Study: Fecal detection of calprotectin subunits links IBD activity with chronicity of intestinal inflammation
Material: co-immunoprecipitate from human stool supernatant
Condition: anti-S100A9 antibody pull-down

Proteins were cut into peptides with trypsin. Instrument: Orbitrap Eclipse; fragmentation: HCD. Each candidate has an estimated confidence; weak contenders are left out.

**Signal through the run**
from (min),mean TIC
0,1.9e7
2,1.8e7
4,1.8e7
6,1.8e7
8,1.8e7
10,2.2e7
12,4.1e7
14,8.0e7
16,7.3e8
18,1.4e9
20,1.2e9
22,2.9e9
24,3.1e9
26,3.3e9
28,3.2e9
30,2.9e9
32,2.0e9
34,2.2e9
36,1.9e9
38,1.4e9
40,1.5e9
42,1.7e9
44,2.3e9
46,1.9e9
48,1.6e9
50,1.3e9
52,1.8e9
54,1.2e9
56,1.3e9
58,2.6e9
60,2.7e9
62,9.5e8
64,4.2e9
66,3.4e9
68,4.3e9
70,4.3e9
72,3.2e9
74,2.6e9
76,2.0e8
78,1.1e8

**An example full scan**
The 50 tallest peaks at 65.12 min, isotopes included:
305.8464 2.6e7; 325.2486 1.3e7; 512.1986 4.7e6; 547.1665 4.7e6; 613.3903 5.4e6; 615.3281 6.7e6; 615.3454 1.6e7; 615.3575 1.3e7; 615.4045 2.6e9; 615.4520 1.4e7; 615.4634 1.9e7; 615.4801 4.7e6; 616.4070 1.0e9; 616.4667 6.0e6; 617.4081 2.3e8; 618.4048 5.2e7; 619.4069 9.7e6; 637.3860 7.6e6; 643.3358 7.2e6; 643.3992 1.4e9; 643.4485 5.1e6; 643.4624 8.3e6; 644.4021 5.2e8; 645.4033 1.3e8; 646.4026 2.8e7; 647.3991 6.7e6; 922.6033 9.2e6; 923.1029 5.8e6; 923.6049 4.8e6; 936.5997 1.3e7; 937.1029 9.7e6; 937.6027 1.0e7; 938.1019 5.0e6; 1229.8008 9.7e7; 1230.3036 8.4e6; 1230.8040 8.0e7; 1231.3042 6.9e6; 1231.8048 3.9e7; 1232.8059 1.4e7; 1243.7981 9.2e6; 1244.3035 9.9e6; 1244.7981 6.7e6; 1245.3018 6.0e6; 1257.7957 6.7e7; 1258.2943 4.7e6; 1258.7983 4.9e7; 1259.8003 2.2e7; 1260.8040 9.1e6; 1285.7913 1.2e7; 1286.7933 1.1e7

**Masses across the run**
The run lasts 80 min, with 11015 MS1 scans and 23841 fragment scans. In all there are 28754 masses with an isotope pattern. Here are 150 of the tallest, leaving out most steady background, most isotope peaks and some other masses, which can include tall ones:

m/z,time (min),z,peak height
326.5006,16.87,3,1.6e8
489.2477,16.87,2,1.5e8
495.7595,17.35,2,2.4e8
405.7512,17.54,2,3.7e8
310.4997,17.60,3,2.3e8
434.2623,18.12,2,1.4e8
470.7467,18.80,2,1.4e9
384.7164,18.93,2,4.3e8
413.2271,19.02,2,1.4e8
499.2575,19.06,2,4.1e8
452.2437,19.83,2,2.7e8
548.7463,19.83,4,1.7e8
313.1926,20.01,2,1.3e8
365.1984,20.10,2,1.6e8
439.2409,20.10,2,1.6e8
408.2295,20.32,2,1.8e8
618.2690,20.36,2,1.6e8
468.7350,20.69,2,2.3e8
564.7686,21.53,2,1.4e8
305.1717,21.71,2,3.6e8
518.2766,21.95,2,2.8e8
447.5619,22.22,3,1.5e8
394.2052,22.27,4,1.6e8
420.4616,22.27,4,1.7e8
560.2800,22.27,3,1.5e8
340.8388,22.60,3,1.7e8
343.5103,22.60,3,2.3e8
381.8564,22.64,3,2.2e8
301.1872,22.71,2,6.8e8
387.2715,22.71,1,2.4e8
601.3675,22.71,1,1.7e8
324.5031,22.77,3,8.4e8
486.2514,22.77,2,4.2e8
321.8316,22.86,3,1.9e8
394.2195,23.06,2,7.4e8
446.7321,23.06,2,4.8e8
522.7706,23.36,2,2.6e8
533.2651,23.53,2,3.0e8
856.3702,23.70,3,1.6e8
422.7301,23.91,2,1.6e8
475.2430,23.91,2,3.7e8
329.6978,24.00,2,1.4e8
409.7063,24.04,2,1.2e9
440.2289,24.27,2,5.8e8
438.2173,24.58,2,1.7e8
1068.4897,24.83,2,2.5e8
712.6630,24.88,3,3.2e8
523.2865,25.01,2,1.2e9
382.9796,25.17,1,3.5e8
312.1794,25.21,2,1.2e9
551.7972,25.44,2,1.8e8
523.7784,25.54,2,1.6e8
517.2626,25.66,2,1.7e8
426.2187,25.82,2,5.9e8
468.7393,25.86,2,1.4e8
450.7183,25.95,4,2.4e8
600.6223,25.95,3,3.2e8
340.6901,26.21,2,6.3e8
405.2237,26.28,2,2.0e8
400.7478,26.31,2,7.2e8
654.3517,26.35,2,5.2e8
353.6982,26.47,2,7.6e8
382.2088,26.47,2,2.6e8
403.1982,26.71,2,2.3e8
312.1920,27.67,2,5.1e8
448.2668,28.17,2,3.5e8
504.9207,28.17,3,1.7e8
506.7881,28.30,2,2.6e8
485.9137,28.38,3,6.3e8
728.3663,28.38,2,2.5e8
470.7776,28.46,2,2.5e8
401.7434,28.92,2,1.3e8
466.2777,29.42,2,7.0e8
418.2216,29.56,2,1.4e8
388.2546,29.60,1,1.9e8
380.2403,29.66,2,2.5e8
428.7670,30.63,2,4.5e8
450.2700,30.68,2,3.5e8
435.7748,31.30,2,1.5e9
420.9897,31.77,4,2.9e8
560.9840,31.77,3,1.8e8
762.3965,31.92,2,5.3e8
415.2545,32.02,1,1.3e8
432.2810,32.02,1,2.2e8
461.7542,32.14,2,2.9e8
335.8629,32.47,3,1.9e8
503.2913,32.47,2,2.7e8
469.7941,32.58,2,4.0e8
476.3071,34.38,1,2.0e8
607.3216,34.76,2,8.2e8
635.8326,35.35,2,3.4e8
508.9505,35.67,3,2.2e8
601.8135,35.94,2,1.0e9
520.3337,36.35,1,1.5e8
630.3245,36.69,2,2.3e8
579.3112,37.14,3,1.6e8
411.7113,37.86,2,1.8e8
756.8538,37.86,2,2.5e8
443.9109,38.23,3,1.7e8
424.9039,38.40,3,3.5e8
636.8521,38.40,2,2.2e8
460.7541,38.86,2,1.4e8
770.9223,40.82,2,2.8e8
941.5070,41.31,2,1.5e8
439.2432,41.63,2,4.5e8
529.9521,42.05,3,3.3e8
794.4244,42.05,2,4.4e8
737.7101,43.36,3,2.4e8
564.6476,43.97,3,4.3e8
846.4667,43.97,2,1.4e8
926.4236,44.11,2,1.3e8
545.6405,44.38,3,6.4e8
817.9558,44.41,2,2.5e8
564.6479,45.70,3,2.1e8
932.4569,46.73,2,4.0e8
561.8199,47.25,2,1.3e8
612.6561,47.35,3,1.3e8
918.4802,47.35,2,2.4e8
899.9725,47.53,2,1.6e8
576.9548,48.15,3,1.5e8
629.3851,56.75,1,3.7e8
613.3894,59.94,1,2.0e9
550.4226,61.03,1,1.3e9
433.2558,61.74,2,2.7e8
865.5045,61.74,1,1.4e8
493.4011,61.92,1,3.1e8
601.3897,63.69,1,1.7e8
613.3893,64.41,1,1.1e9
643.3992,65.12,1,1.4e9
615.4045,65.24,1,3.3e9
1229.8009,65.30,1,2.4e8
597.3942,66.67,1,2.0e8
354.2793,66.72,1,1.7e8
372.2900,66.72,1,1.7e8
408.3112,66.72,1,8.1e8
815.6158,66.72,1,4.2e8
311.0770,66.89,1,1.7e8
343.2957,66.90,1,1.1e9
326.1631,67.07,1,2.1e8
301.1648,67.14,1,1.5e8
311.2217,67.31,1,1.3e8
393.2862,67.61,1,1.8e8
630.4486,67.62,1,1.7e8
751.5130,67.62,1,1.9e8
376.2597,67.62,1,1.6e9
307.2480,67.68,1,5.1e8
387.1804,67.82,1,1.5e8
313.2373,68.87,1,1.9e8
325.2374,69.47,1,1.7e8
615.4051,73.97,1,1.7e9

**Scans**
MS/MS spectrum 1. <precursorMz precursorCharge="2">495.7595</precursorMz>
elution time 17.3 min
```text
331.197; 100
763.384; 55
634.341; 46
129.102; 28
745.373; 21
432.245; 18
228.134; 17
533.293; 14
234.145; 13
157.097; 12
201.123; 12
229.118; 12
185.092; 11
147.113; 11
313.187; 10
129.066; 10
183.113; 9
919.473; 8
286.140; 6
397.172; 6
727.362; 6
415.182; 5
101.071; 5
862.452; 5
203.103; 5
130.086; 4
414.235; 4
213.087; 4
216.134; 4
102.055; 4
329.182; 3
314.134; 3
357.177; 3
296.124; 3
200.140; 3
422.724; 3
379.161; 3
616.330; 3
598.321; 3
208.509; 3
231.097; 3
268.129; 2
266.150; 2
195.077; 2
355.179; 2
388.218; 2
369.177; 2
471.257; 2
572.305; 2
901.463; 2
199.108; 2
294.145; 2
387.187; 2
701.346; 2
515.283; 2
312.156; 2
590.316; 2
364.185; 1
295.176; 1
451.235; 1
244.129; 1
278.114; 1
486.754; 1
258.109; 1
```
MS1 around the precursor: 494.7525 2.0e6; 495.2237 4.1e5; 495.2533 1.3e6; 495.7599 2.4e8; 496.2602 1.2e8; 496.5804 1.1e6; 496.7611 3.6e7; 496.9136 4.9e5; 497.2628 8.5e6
Peptide: AGVETTTPSK (99%)
Fragment matches: 101.071 -> a2; 102.055 -> imm E; 129.066 -> b2; 129.102 -> y1-H2O; 130.086 -> y1-NH3; 147.113 -> y1; 157.097 -> int GV; 185.092 -> int PS; 199.108 -> int TP; 200.140 -> a3; 201.123 -> int VE-CO; 203.103 -> int TT; 213.087 -> int ET-H2O; 216.134 -> y2-H2O; 228.134 -> b3; 229.118 -> int VE; 231.097 -> int ET; 234.145 -> y2; 268.129 -> int GVE-H2O; 286.140 -> int GVE; 313.187 -> y3-H2O; 329.182 -> a4; 331.197 -> y3; 357.177 -> b4; 387.187 -> int GVET; 414.235 -> y4-H2O; 422.724 -> y8-H2O++; 432.245 -> y4; 451.235 -> y9-H2O++; 486.754 -> precursor-H2O++; 515.283 -> y5-H2O; 533.293 -> y5; 616.330 -> y6-H2O; 634.341 -> y6; 745.373 -> y7-H2O; 763.384 -> y7; 862.452 -> y8; 901.463 -> y9-H2O; 919.473 -> y9

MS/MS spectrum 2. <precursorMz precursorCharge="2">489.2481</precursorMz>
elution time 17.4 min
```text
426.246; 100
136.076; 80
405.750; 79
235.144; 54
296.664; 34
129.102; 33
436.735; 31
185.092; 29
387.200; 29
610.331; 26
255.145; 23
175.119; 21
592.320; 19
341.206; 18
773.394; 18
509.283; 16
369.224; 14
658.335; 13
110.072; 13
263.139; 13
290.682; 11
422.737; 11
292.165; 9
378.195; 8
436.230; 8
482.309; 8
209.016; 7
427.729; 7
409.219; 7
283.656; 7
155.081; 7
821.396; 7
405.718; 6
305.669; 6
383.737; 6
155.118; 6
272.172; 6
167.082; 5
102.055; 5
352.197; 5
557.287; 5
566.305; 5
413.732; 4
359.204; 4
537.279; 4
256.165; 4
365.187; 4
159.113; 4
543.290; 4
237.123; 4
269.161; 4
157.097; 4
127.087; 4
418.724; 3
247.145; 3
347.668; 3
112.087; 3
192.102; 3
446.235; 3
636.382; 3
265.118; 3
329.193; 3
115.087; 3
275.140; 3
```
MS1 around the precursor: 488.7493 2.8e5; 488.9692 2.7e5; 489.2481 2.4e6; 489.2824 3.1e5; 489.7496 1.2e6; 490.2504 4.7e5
Peptide: [Carbamidomethyl]-VYTMGPPR (90%)
Fragment matches: 112.087 -> imm R-NH3; 129.102 -> a1; 136.076 -> imm Y; 157.097 -> b1; 175.119 -> y1; 255.145 -> y2-NH3; 272.172 -> y2; 292.165 -> a2; 352.197 -> y3-NH3; 369.224 -> y3; 409.219 -> y4-NH3; 426.246 -> y4; 557.287 -> y5; 658.335 -> y6; 821.396 -> y7

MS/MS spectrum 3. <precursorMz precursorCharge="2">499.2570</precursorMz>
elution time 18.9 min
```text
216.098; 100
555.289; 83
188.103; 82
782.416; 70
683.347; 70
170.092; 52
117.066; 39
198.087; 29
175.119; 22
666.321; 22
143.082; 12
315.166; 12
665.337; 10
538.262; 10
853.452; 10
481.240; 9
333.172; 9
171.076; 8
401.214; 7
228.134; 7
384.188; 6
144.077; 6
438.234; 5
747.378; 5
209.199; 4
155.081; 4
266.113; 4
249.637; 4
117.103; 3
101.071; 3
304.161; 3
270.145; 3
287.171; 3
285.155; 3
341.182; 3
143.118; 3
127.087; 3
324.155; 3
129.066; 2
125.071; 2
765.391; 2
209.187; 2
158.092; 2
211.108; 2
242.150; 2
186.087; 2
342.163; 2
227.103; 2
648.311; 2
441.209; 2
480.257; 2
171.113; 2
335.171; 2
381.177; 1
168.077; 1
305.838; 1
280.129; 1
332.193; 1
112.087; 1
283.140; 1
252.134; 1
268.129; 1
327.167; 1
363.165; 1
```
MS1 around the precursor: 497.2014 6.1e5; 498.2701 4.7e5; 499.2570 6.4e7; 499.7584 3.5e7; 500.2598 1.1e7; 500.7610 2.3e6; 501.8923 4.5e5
Peptide: [Carbamidomethyl]-SAVQGPPER (90%)
Fragment matches: 101.071 -> imm Q; 112.087 -> imm R-NH3; 117.066 -> a1; 127.087 -> int GP-CO; 143.118 -> int AV-CO; 155.081 -> int GP; 158.092 -> y1-NH3; 171.113 -> int AV; 175.119 -> y1; 186.087 -> int QG; 188.103 -> a2; 198.087 -> b2-H2O; 216.098 -> b2; 227.103 -> int PE; 228.134 -> int VQ; 249.637 -> y4++; 252.134 -> int GPP; 283.140 -> int QGP; 285.155 -> int VQG; 287.171 -> a3; 304.161 -> y2; 315.166 -> b3; 324.155 -> int PPE; 333.172 -> y6-H2O++; 381.177 -> int GPPE; 384.188 -> y3-NH3; 401.214 -> y3; 480.257 -> y4-H2O; 481.240 -> y4-NH3; 538.262 -> y5-NH3; 555.289 -> y5; 665.337 -> y6-H2O; 666.321 -> y6-NH3; 683.347 -> y6; 765.391 -> y7-NH3; 782.416 -> y7; 853.452 -> y8

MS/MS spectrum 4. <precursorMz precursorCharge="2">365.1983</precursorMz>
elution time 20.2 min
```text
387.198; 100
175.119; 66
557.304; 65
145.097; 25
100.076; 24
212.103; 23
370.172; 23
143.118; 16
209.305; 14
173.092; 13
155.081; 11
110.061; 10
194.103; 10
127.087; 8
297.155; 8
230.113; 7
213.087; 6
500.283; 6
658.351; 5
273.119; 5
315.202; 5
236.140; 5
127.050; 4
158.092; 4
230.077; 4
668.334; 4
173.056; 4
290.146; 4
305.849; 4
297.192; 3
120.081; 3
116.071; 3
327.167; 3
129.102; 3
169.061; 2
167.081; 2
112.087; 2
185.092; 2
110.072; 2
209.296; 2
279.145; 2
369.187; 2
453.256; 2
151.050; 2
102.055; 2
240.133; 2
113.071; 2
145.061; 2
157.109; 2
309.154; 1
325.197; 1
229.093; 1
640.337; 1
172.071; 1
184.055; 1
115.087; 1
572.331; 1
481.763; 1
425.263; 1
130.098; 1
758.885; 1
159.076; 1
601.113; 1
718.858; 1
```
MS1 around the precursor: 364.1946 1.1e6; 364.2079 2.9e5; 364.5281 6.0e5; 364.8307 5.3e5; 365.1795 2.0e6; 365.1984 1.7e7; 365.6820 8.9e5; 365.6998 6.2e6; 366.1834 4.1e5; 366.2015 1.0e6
Peptide: ATGIPDR (99%)
Fragment matches: 112.087 -> imm R-NH3; 145.097 -> a2; 155.081 -> b2-H2O; 157.109 -> y1-H2O; 158.092 -> y1-NH3; 159.076 -> int TG; 173.092 -> b2; 175.119 -> y1; 185.092 -> int PD-CO; 212.103 -> b3-H2O; 213.087 -> int PD; 230.113 -> b3; 273.119 -> y2-NH3; 290.146 -> y2; 369.187 -> y3-H2O; 370.172 -> y3-NH3; 387.198 -> y3; 500.283 -> y4; 557.304 -> y5; 640.337 -> y6-H2O; 658.351 -> y6

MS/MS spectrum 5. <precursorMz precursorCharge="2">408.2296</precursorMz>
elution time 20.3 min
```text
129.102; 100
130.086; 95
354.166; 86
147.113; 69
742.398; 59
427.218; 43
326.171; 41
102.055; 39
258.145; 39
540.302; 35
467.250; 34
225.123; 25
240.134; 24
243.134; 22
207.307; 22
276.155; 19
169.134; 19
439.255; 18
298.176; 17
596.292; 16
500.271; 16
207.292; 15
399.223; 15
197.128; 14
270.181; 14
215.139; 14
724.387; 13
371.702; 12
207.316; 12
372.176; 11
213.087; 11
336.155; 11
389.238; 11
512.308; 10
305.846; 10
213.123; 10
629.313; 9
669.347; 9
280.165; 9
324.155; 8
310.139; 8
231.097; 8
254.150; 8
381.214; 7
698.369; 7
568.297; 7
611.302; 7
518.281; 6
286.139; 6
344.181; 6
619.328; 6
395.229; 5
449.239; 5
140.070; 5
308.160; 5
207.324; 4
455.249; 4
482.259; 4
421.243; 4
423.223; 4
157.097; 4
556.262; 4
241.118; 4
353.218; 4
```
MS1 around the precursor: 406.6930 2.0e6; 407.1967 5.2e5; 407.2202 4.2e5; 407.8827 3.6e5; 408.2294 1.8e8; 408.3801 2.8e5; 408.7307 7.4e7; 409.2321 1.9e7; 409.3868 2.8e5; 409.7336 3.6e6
Peptide: TVPEIEK (90%)
Fragment matches: 102.055 -> imm E; 129.102 -> y1-H2O; 130.086 -> y1-NH3; 147.113 -> y1; 258.145 -> y2-H2O; 270.181 -> a3; 276.155 -> y2; 280.165 -> b3-H2O; 298.176 -> b3; 308.160 -> int VPE-H2O; 326.171 -> int VPE; 354.166 -> int EIE-H2O; 372.176 -> int EIE; 389.238 -> y3; 399.223 -> precursor-H2O++; 427.218 -> b4; 439.255 -> int VPEI; 500.271 -> y4-H2O; 512.308 -> a5; 518.281 -> y4; 540.302 -> b5; 669.347 -> b6

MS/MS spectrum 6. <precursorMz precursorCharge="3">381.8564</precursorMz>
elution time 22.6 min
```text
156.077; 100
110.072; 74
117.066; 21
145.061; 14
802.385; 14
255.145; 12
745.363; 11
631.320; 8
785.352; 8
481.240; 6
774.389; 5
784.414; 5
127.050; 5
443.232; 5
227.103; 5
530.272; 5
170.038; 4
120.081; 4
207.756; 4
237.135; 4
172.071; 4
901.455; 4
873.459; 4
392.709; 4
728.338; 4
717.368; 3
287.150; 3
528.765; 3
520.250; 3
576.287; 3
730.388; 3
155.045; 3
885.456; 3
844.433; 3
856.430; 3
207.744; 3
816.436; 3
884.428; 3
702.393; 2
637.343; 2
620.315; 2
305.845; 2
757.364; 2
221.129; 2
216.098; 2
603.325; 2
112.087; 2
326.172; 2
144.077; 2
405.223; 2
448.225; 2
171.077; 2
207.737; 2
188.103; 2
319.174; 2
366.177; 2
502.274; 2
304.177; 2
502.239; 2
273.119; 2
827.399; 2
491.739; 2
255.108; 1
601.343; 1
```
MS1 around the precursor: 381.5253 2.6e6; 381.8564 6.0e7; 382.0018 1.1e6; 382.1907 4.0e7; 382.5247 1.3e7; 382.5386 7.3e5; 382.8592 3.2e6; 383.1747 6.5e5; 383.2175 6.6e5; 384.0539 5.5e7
Peptide: SGNTFRPEVH (99%)
Fragment matches: 110.072 -> imm H; 112.087 -> imm R-NH3; 117.066 -> a2; 120.081 -> imm F; 127.050 -> b2-H2O; 144.077 -> int GN-CO; 145.061 -> b2; 156.077 -> y1; 172.071 -> int GN; 188.103 -> int NT-CO; 216.098 -> int NT; 227.103 -> int PE; 237.135 -> y2-H2O; 255.108 -> int GNT-H2O; 255.145 -> y2; 273.119 -> int GNT; 304.177 -> int FR; 319.174 -> y5++; 326.172 -> int PEV; 366.177 -> y3-H2O; 392.709 -> y6++; 405.223 -> int TFR; 443.232 -> y7++; 481.240 -> y4; 491.739 -> y8-NH3++; 502.274 -> int TFRP; 520.250 -> y9-NH3++; 528.765 -> y9++; 530.272 -> int FRPE; 620.315 -> y5-NH3; 637.343 -> y5; 784.414 -> y6; 885.456 -> y7

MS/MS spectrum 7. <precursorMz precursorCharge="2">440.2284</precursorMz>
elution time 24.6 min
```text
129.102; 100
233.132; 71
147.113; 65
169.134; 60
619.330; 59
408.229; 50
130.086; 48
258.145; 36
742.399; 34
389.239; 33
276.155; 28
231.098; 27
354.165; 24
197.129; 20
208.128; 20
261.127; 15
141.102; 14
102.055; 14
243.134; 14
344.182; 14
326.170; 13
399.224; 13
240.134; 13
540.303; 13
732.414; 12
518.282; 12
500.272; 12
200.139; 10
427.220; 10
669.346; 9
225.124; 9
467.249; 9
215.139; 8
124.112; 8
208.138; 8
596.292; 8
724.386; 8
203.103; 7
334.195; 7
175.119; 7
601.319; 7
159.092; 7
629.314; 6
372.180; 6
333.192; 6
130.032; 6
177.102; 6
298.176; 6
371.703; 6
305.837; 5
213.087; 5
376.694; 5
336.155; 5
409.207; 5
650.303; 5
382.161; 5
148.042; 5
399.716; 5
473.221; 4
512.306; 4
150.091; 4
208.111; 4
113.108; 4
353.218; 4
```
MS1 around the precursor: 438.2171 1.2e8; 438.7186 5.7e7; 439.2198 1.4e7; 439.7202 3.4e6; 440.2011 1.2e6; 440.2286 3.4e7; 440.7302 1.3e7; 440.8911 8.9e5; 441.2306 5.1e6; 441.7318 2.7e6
Peptide: M[Oxidation]LTELEK (99%)
Fragment matches: 102.055 -> imm E; 129.102 -> y1-H2O; 130.086 -> y1-NH3; 147.113 -> y1; 197.129 -> b2-CH4SO; 233.132 -> a2; 258.145 -> y2-H2O; 261.127 -> b2; 276.155 -> y2; 298.176 -> b3-CH4SO; 326.170 -> int LTE-H2O; 344.182 -> int LTE; 354.165 -> int ELE-H2O; 372.180 -> int ELE; 389.239 -> y3; 408.229 -> precursor-CH4SO++; 427.220 -> b4-CH4SO; 473.221 -> int TELE; 500.272 -> y4-H2O; 518.282 -> y4; 540.303 -> b5-CH4SO; 601.319 -> y5-H2O; 619.330 -> y5; 669.346 -> b6-CH4SO; 732.414 -> y6

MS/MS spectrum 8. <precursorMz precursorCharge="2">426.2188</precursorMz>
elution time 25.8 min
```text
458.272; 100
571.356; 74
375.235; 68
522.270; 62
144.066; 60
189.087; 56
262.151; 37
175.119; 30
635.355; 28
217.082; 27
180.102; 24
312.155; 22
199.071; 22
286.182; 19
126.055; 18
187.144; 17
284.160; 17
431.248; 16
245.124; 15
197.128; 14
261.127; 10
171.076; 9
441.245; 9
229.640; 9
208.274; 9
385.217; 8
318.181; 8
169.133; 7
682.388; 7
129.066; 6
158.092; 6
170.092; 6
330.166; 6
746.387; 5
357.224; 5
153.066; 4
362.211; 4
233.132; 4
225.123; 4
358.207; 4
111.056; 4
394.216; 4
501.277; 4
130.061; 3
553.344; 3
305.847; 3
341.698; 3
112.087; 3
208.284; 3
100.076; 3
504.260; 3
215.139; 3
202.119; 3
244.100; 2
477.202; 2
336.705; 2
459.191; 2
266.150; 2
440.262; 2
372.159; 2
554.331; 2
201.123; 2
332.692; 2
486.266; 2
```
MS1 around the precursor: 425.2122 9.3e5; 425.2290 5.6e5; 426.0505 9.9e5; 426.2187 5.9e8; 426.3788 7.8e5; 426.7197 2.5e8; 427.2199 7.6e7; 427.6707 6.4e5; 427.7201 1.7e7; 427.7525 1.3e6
Peptide: DTLM[Oxidation]ISR (99%)
Fragment matches: 112.087 -> imm R-NH3; 158.092 -> y1-NH3; 175.119 -> y1; 187.144 -> int TL-CO; 189.087 -> a2; 197.128 -> int TL-H2O; 199.071 -> b2-H2O; 201.123 -> int IS; 215.139 -> int TL; 217.082 -> b2; 233.132 -> int LM[Oxidation]-CO; 245.124 -> y2-NH3; 261.127 -> int LM[Oxidation]; 262.151 -> y2; 286.182 -> y5-CH4SO++; 312.155 -> b3-H2O; 318.181 -> y5++; 330.166 -> b3; 357.224 -> y3-H2O; 358.207 -> y3-NH3; 375.235 -> y3; 394.216 -> precursor-CH4SO++; 458.272 -> y4-CH4SO; 459.191 -> b4-H2O; 477.202 -> b4; 504.260 -> y4-H2O; 522.270 -> y4; 571.356 -> y5-CH4SO; 635.355 -> y5

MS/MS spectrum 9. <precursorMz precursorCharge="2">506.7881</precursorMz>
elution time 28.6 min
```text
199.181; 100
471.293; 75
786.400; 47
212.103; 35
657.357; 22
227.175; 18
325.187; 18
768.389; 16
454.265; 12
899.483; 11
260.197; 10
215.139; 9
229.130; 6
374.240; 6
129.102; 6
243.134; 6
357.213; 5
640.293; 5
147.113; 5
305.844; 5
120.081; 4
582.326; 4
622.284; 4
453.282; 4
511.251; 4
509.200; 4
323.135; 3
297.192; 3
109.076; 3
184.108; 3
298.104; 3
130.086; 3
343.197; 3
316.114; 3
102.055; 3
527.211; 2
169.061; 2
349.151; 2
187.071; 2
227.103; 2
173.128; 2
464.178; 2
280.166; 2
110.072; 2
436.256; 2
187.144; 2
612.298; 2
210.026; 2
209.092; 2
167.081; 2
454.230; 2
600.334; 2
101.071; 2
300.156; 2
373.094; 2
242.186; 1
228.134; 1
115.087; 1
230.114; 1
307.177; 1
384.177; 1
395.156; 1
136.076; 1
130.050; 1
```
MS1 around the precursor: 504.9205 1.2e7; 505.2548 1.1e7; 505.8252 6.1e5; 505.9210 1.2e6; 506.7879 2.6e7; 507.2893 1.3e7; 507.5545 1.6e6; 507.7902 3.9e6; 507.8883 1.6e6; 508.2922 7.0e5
Peptide: IIEGEPNLK (99%)
Fragment matches: 102.055 -> imm E; 129.102 -> y1-H2O; 130.086 -> y1-NH3; 147.113 -> y1; 169.061 -> int EG-H2O; 184.108 -> int PN-CO; 187.071 -> int EG; 199.181 -> a2; 209.092 -> int EP-H2O; 212.103 -> int PN; 215.139 -> int IE-CO; 227.103 -> int EP; 227.175 -> b2; 228.134 -> int NL; 242.186 -> y2-H2O; 243.134 -> int IE; 260.197 -> y2; 298.104 -> int EGE-H2O; 300.156 -> int IEG; 316.114 -> int EGE; 325.187 -> int PNL; 357.213 -> y3-NH3; 374.240 -> y3; 453.282 -> y4-H2O; 454.230 -> int EPNL; 454.265 -> y4-NH3; 471.293 -> y4; 582.326 -> y5-H2O; 600.334 -> y5; 657.357 -> y6; 768.389 -> y7-H2O; 786.400 -> y7; 899.483 -> y8

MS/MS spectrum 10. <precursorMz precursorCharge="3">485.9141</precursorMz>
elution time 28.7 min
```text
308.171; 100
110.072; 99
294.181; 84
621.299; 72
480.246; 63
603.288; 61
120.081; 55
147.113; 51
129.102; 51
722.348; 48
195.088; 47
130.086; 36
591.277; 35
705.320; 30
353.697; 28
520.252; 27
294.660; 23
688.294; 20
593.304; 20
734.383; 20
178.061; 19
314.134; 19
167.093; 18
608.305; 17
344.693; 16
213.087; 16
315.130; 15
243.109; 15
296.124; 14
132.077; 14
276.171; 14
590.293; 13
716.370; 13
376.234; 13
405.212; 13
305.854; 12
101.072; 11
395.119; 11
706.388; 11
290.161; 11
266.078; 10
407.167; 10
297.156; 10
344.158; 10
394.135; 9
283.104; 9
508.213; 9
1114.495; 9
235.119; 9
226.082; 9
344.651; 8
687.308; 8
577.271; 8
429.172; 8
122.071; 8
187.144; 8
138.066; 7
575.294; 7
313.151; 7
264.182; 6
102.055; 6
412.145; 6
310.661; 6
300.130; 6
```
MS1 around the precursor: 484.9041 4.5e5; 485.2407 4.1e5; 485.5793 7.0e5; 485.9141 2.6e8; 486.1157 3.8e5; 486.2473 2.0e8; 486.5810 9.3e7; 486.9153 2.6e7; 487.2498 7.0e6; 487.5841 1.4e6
Peptide: LGHPDTLNQGEFK (99%)
Fragment matches: 101.072 -> imm Q; 102.055 -> imm E; 110.072 -> imm H; 120.081 -> imm F; 129.102 -> y1-H2O; 130.086 -> y1-NH3; 147.113 -> y1; 167.093 -> int GH-CO; 195.088 -> int GH; 213.087 -> int PD; 235.119 -> int HP; 243.109 -> int NQ; 276.171 -> y2-H2O; 290.161 -> b3-H2O; 294.181 -> y2; 296.124 -> int PDT-H2O; 300.130 -> int NQG; 308.171 -> b3; 314.134 -> int PDT; 315.130 -> int QGE; 405.212 -> y3-H2O; 407.167 -> int GHPD; 429.172 -> int NQGE; 480.246 -> y4; 520.252 -> b5; 590.293 -> y5-H2O; 591.277 -> y5-NH3; 593.304 -> a6; 603.288 -> b6-H2O; 608.305 -> y5; 621.299 -> b6; 705.320 -> y6-NH3; 706.388 -> a7; 716.370 -> b7-H2O; 722.348 -> y6; 734.383 -> b7

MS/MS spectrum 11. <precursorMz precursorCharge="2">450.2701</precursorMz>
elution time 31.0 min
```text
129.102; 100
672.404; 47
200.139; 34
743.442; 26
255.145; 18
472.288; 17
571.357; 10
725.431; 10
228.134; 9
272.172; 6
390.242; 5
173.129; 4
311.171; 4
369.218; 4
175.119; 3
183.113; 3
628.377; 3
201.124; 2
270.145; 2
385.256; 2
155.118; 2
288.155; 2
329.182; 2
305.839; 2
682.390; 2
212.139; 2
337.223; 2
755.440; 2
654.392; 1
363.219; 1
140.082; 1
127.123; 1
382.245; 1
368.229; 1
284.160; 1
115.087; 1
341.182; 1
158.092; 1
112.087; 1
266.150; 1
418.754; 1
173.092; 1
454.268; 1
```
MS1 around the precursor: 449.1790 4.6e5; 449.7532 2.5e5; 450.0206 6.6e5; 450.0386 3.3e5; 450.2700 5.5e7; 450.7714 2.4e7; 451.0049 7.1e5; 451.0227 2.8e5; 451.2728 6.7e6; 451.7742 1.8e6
Peptide: [Carbamidomethyl]-VATVSLPR (85%); alternatively something else (15%)
Fragment matches: 112.087 -> imm R-NH3; 129.102 -> a1; 158.092 -> y1-NH3; 173.092 -> int AT; 173.129 -> int TV-CO; 175.119 -> y1; 183.113 -> int TV-H2O; 200.139 -> a2; 201.124 -> int TV; 228.134 -> b2; 255.145 -> y2-NH3; 270.145 -> int TVS-H2O; 272.172 -> y2; 288.155 -> int TVS; 311.171 -> b3-H2O; 329.182 -> b3; 363.219 -> y7-H2O++; 368.229 -> y3-NH3; 385.256 -> y3; 472.288 -> y4; 571.357 -> y5; 654.392 -> y6-H2O; 672.404 -> y6; 743.442 -> y7

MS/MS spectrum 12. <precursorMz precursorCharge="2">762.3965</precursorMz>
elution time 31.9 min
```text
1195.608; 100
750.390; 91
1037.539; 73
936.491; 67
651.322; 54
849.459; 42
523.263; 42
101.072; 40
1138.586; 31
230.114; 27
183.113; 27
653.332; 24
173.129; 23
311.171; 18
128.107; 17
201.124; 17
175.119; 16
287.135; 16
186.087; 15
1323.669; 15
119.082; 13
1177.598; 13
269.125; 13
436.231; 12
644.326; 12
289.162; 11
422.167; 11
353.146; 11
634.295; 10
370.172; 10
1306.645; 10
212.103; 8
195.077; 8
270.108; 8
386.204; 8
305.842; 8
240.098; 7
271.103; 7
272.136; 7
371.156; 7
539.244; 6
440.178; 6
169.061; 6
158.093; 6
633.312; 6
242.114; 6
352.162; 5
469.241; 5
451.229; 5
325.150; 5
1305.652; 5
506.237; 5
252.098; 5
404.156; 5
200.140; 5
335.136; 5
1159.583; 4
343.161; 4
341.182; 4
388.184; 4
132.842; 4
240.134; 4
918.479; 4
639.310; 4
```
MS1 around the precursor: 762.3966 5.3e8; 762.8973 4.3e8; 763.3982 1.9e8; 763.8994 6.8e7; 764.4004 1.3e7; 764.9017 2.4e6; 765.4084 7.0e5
Peptide: VTQGTTSVVQSFNR (99%)
Fragment matches: 101.072 -> imm Q; 158.093 -> y1-NH3; 173.129 -> a2; 175.119 -> y1; 183.113 -> b2-H2O; 186.087 -> int QG; 201.124 -> b2; 212.103 -> int TQ-H2O; 230.114 -> int TQ; 269.125 -> int TQG-H2O; 272.136 -> y2-NH3; 287.135 -> int TQG; 289.162 -> y2; 311.171 -> b3-H2O; 386.204 -> b4; 388.184 -> int TQGT; 436.231 -> y3; 469.241 -> b5-H2O; 506.237 -> y4-NH3; 523.263 -> y4; 633.312 -> y5-H2O; 634.295 -> y5-NH3; 651.322 -> y5; 653.332 -> y12-H2O++; 750.390 -> y6; 849.459 -> y7; 918.479 -> y8-H2O; 936.491 -> y8; 1037.539 -> y9; 1138.586 -> y10; 1177.598 -> y11-H2O; 1195.608 -> y11; 1305.652 -> y12-H2O; 1306.645 -> y12-NH3; 1323.669 -> y12

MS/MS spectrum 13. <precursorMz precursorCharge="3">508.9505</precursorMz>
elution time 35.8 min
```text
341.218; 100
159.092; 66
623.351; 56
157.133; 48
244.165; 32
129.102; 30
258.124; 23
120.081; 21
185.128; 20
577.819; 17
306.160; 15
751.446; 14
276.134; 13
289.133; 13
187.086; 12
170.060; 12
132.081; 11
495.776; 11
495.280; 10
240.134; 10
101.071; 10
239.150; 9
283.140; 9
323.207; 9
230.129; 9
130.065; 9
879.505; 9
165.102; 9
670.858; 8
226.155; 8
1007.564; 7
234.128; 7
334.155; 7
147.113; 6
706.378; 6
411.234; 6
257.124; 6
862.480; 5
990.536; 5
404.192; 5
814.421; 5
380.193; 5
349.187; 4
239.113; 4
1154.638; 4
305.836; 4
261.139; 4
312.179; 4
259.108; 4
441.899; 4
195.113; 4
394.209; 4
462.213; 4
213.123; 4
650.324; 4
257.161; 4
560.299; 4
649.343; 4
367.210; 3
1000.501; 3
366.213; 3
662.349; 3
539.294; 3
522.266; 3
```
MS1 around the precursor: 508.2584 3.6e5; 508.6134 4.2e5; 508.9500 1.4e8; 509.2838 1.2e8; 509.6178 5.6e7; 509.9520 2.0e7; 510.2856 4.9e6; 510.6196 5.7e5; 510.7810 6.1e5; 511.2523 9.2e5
Peptide: LAWFQQKPGQPPK (99%)
Fragment matches: 101.071 -> imm Q; 120.081 -> imm F; 129.102 -> y1-H2O; 147.113 -> y1; 157.133 -> a2; 159.092 -> imm W; 185.128 -> b2; 195.113 -> int PP; 226.155 -> y2-H2O; 230.129 -> int AW-CO; 244.165 -> y2; 257.124 -> int QQ; 257.161 -> int QK; 258.124 -> int AW; 276.134 -> int FQ; 283.140 -> int PGQ; 306.160 -> int WF-CO; 312.179 -> y6++; 323.207 -> y3-H2O; 334.155 -> int WF; 341.218 -> y3; 380.193 -> int PGQP; 404.192 -> int FQQ; 411.234 -> int QKPG; 462.213 -> int WFQ; 495.776 -> y9-NH3++; 577.819 -> y10++; 623.351 -> y6; 662.349 -> y11-NH3++; 670.858 -> y11++; 706.378 -> y12++; 751.446 -> y7; 862.480 -> y8-NH3; 879.505 -> y8; 990.536 -> y9-NH3; 1007.564 -> y9; 1154.638 -> y10

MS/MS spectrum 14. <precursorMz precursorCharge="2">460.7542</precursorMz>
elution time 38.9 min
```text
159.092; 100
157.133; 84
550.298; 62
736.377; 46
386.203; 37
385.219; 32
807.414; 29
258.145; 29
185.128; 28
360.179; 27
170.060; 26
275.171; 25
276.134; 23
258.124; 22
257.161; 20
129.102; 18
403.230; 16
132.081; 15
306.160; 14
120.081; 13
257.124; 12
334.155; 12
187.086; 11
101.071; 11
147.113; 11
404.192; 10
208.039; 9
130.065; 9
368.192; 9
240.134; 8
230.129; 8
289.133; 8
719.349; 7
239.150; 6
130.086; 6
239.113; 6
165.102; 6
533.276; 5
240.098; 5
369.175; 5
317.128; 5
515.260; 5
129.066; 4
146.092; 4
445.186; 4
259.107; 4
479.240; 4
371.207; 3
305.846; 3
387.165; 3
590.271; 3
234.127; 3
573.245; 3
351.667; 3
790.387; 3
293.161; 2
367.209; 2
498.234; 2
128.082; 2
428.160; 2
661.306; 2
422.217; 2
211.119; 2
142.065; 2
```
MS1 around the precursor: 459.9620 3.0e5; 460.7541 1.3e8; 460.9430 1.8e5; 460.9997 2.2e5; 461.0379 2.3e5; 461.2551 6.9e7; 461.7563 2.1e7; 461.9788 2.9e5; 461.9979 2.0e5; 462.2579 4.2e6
Compared with scan 13, this peptide measures about 604.34 Da lighter. Recurring here: scan 13's b2 and y1. Shifted by that mass: that scan's y8 to 275.171 (y2 here), y9 to 403.230 (y3 here), y10 to 550.298 (y4 here).
Peptide: LAWFQQK (99%)
Fragment matches: 101.071 -> imm Q; 120.081 -> imm F; 129.102 -> y1-H2O; 130.086 -> y1-NH3; 147.113 -> y1; 157.133 -> a2; 159.092 -> imm W; 185.128 -> b2; 230.129 -> int AW-CO; 257.124 -> int QQ; 257.161 -> y2-H2O; 258.124 -> int AW; 258.145 -> y2-NH3; 275.171 -> y2; 276.134 -> int FQ; 306.160 -> int WF-CO; 334.155 -> int WF; 360.179 -> y5-NH3++; 371.207 -> b3; 385.219 -> y3-H2O; 386.203 -> y3-NH3; 403.230 -> y3; 404.192 -> int FQQ; 533.276 -> y4-NH3; 550.298 -> y4; 590.271 -> int WFQQ; 719.349 -> y5-NH3; 736.377 -> y5; 790.387 -> y6-NH3; 807.414 -> y6

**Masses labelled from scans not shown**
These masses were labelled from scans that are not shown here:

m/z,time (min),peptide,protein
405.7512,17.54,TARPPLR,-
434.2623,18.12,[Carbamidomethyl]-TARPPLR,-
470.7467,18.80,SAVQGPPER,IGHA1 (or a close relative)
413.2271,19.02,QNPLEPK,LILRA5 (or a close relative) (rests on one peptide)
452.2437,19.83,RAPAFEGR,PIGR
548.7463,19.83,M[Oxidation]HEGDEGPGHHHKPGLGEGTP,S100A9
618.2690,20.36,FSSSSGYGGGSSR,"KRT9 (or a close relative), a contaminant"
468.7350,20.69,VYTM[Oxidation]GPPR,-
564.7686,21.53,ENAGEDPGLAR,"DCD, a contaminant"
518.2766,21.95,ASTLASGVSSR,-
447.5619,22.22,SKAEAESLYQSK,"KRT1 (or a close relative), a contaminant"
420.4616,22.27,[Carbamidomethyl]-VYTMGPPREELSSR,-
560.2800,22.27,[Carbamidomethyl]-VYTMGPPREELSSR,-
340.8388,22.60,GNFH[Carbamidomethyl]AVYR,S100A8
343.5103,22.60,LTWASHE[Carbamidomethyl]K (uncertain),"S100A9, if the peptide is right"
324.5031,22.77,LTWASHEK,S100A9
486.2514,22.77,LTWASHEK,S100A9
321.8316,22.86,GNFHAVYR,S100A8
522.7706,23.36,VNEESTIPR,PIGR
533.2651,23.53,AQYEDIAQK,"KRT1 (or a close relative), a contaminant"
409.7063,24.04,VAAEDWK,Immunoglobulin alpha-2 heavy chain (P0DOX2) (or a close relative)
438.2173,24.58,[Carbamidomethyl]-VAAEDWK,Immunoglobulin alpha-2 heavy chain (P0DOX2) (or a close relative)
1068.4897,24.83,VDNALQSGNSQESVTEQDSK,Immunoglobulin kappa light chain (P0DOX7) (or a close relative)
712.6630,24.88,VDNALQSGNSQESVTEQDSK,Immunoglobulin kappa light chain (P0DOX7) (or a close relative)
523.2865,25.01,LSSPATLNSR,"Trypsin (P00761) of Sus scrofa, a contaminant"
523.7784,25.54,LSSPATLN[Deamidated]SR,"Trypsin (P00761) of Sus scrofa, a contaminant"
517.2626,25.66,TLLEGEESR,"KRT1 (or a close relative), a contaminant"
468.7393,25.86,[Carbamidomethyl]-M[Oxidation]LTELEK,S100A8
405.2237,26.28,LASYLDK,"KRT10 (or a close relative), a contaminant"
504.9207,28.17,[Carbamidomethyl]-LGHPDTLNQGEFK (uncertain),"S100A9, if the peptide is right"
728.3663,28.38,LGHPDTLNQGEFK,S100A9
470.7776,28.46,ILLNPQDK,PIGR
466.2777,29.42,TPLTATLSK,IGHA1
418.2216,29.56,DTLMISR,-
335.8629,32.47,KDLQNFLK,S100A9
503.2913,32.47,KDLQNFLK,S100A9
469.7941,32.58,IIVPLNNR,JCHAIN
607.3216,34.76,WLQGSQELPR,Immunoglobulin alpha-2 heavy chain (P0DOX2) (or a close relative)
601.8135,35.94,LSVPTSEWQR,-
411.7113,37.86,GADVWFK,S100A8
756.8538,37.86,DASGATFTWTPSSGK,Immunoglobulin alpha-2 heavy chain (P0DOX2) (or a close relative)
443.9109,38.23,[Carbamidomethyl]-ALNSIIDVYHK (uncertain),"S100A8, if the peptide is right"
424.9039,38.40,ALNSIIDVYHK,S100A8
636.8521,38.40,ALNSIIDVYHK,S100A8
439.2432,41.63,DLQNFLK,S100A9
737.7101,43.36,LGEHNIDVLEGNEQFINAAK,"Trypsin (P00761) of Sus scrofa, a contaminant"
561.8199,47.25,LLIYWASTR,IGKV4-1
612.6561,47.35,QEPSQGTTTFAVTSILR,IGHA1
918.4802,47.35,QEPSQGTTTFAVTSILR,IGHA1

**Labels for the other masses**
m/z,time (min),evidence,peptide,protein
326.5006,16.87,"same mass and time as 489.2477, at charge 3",[Carbamidomethyl]-VYTMGPPR,-
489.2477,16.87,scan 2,[Carbamidomethyl]-VYTMGPPR,-
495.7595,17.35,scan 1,AGVETTTPSK,IGLC2 (or a close relative)
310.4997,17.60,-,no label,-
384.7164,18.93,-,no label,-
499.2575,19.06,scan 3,[Carbamidomethyl]-SAVQGPPER,IGHA1 (or a close relative)
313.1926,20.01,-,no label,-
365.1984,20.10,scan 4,ATGIPDR,IGKV3-20 (or a close relative)
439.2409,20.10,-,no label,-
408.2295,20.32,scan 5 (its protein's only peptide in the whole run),TVPEIEK,ERCC2 (rests on one peptide)
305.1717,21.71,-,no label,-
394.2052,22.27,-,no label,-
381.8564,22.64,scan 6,SGNTFRPEVH,Immunoglobulin alpha-2 heavy chain (P0DOX2) (or a close relative)
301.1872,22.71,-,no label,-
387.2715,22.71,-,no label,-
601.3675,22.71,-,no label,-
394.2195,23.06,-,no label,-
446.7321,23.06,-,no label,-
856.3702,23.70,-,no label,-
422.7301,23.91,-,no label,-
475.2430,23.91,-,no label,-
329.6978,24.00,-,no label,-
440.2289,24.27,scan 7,M[Oxidation]LTELEK,S100A8
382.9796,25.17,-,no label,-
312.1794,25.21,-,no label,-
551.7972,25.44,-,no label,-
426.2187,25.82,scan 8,DTLM[Oxidation]ISR,-
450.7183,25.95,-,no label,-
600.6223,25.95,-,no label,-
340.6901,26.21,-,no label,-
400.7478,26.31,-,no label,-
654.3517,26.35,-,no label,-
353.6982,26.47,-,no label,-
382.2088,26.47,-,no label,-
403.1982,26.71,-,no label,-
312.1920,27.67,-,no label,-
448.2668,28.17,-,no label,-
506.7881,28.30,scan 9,IIEGEPNLK,PIGR
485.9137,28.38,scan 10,LGHPDTLNQGEFK,S100A9
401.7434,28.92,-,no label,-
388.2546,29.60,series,"likely an ethoxylated polymer, one of a series 44.026 Da apart in neutral mass",-
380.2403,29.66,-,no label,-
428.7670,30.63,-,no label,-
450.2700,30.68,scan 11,[Carbamidomethyl]-VATVSLPR,"Trypsin (P00761) of Sus scrofa, a contaminant"
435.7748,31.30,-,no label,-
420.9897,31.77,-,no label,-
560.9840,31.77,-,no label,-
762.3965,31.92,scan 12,VTQGTTSVVQSFNR,-
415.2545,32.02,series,"likely an ethoxylated polymer, one of a series 44.026 Da apart in neutral mass",-
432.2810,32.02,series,"likely an ethoxylated polymer, one of a series 44.026 Da apart in neutral mass",-
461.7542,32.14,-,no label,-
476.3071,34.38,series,"likely an ethoxylated polymer, one of a series 44.026 Da apart in neutral mass",-
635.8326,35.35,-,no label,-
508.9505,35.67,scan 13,LAWFQQKPGQPPK,-
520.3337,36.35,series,"likely an ethoxylated polymer, one of a series 44.026 Da apart in neutral mass",-
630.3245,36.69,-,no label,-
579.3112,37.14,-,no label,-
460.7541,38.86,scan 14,LAWFQQK,-
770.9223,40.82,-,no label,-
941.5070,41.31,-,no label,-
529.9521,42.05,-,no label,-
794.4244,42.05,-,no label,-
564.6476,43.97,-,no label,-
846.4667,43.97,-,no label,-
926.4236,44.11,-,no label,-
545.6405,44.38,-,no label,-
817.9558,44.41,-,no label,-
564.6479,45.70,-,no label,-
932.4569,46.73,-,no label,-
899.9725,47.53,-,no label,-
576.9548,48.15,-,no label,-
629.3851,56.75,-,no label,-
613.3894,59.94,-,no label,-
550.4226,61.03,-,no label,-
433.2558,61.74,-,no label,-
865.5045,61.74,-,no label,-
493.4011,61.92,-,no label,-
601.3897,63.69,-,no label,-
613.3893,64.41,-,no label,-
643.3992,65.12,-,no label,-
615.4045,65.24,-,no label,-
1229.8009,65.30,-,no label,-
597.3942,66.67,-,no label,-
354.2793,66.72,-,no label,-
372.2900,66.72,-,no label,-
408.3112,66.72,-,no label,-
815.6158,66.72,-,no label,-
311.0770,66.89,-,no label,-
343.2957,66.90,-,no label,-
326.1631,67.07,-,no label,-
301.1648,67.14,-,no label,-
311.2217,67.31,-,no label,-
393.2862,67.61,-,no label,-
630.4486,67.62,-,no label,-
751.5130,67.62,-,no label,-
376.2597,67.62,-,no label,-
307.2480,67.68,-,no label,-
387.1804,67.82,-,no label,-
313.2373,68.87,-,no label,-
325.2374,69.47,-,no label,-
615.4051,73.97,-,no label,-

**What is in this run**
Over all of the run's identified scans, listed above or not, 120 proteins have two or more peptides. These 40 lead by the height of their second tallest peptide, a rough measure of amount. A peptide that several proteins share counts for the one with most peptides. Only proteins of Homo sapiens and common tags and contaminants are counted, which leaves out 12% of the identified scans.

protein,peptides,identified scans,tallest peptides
"Trypsin (P00761, Sus scrofa), a common contaminant",15,175,1.6e9 1.2e9 2.4e8
Immunoglobulin alpha-2 heavy chain (P0DOX2),42,253,1.2e9 8.2e8 5.2e8
"Immunoglobulin heavy constant alpha 1 (IGHA1, P01876)",13,151,1.4e9 7.0e8 2.4e8
"Protein S100-A9 (S100A9, P06702)",32,358,8.4e8 6.3e8 4.5e8
"Protein S100-A8 (S100A8, P05109)",19,149,5.8e8 3.5e8 1.9e8
"Polymeric immunoglobulin receptor (PIGR, P01833)",38,129,2.7e8 2.6e8 2.6e8
"Keratin, type II cytoskeletal 1 (KRT1, P04264), a common contaminant",51,229,3.0e8 1.7e8 1.7e8
"Keratin, type I cytoskeletal 9 (KRT9, P35527), a common contaminant",28,95,2.5e8 1.6e8 1.0e8
Immunoglobulin kappa light chain (P0DOX7),26,378,3.2e8 8.6e7 7.6e7
"Keratin, type I cytoskeletal 10 (KRT10, P13645), a common contaminant",34,108,2.0e8 8.2e7 6.5e7
"Immunoglobulin J chain (JCHAIN, P01591)",7,45,4.0e8 8.1e7 3.0e7
"Albumin (ALB, P02769, Bos taurus), a common contaminant",27,100,1.1e8 8.0e7 6.9e7
"Immunoglobulin kappa variable 3-20 (IGKV3-20, P01619)",11,35,1.6e8 8.0e7 6.4e7
"Immunoglobulin lambda constant 2 (IGLC2, P0DOY2) (or a close relative)",15,105,2.4e8 7.4e7 5.3e7
"Dermcidin (DCD, P81605), a common contaminant",12,48,1.4e8 7.2e7 5.3e7
"Immunoglobulin heavy constant mu (IGHM, P01871)",19,115,6.9e7 6.6e7 6.0e7
"Immunoglobulin G-binding protein A (spa, P38507, Staphylococcus aureus), a common contaminant",20,96,8.3e7 5.9e7 3.4e7
"Neutrophil elastase (ELANE, P08246)",3,16,7.8e7 5.6e7 3.2e6
"Immunoglobulin kappa variable 3D-11 (IGKV3D-11, A0A0A0MRZ8) (or a close relative)",5,29,7.8e7 5.1e7 4.3e6
"Keratin, type II cytoskeletal 2 epidermal (KRT2, P35908), a common contaminant",23,63,5.8e7 4.6e7 4.6e7
"Keratin, type II cytoskeletal 5 (KRT5, P13647), a common contaminant",13,24,3.8e7 3.3e7 1.8e7
Immunoglobulin lambda-1 light chain (P0DOX8) (or a close relative),5,55,7.1e7 2.5e7 2.1e7
"Probable non-functional immunoglobulin kappa variable 2D-24 (IGKV2D-24, A0A075B6R9)",4,9,1.1e8 2.5e7 3.6e6
"Immunoglobulin kappa variable 4-1 (IGKV4-1, P06312)",7,23,1.3e8 2.3e7 1.2e7
"Immunoglobulin heavy variable 3-72 (IGHV3-72, A0A0B4J1Y9)",7,24,9.4e7 1.8e7 1.5e7
"Pancreatic secretory granule membrane major glycoprotein GP2 (GP2, P55259)",5,24,2.3e7 1.7e7 1.4e7
"Immunoglobulin heavy variable 3-7 (IGHV3-7, P01780)",3,10,2.9e7 1.7e7 5.8e6
"Keratin, type II cytoskeletal 6A (KRT6A, P02538), a common contaminant",19,43,2.0e7 1.5e7 1.2e7
"Cathepsin G (CTSG, P08311)",10,26,4.7e7 1.5e7 1.0e7
"Immunoglobulin kappa variable 1-27 (IGKV1-27, A0A075B6S5)",7,18,1.8e7 1.5e7 1.2e7
"Keratin, type I cytoskeletal 14 (KRT14, P02533), a common contaminant",7,16,1.7e7 1.4e7 5.4e6
"Immunoglobulin heavy variable 3-74 (IGHV3-74, A0A0B4J1X5)",3,9,3.2e7 1.4e7 5.2e6
"Alpha-S1-casein (CSN1S1, P02662, Bos taurus), a common contaminant",5,13,1.8e7 1.3e7 9.2e6
"Calmodulin-like protein 5 (CALML5, Q9NZT1), a common contaminant",5,6,1.3e7 1.2e7 4.6e6
"Hornerin (HRNR, Q86YZ3), a common contaminant",28,83,2.7e7 1.1e7 7.8e6
"Calcium-activated chloride channel regulator 1 (CLCA1, A8K7I4)",15,27,1.2e7 1.1e7 8.7e6
"Immunoglobulin kappa variable 1-6 (IGKV1-6, A0A0C4DH72)",7,21,1.2e7 1.1e7 9.7e6
"Hemoglobin subunit beta (HBB, P68871)",5,12,2.1e7 1.1e7 5.1e6
"Chymotrypsin-C (CTRC, Q99895)",6,11,1.3e7 1.1e7 6.2e6
"Keratin, type I cytoskeletal 17 (KRT17, Q04695), a common contaminant",3,4,1.4e7 1.1e7 3.0e6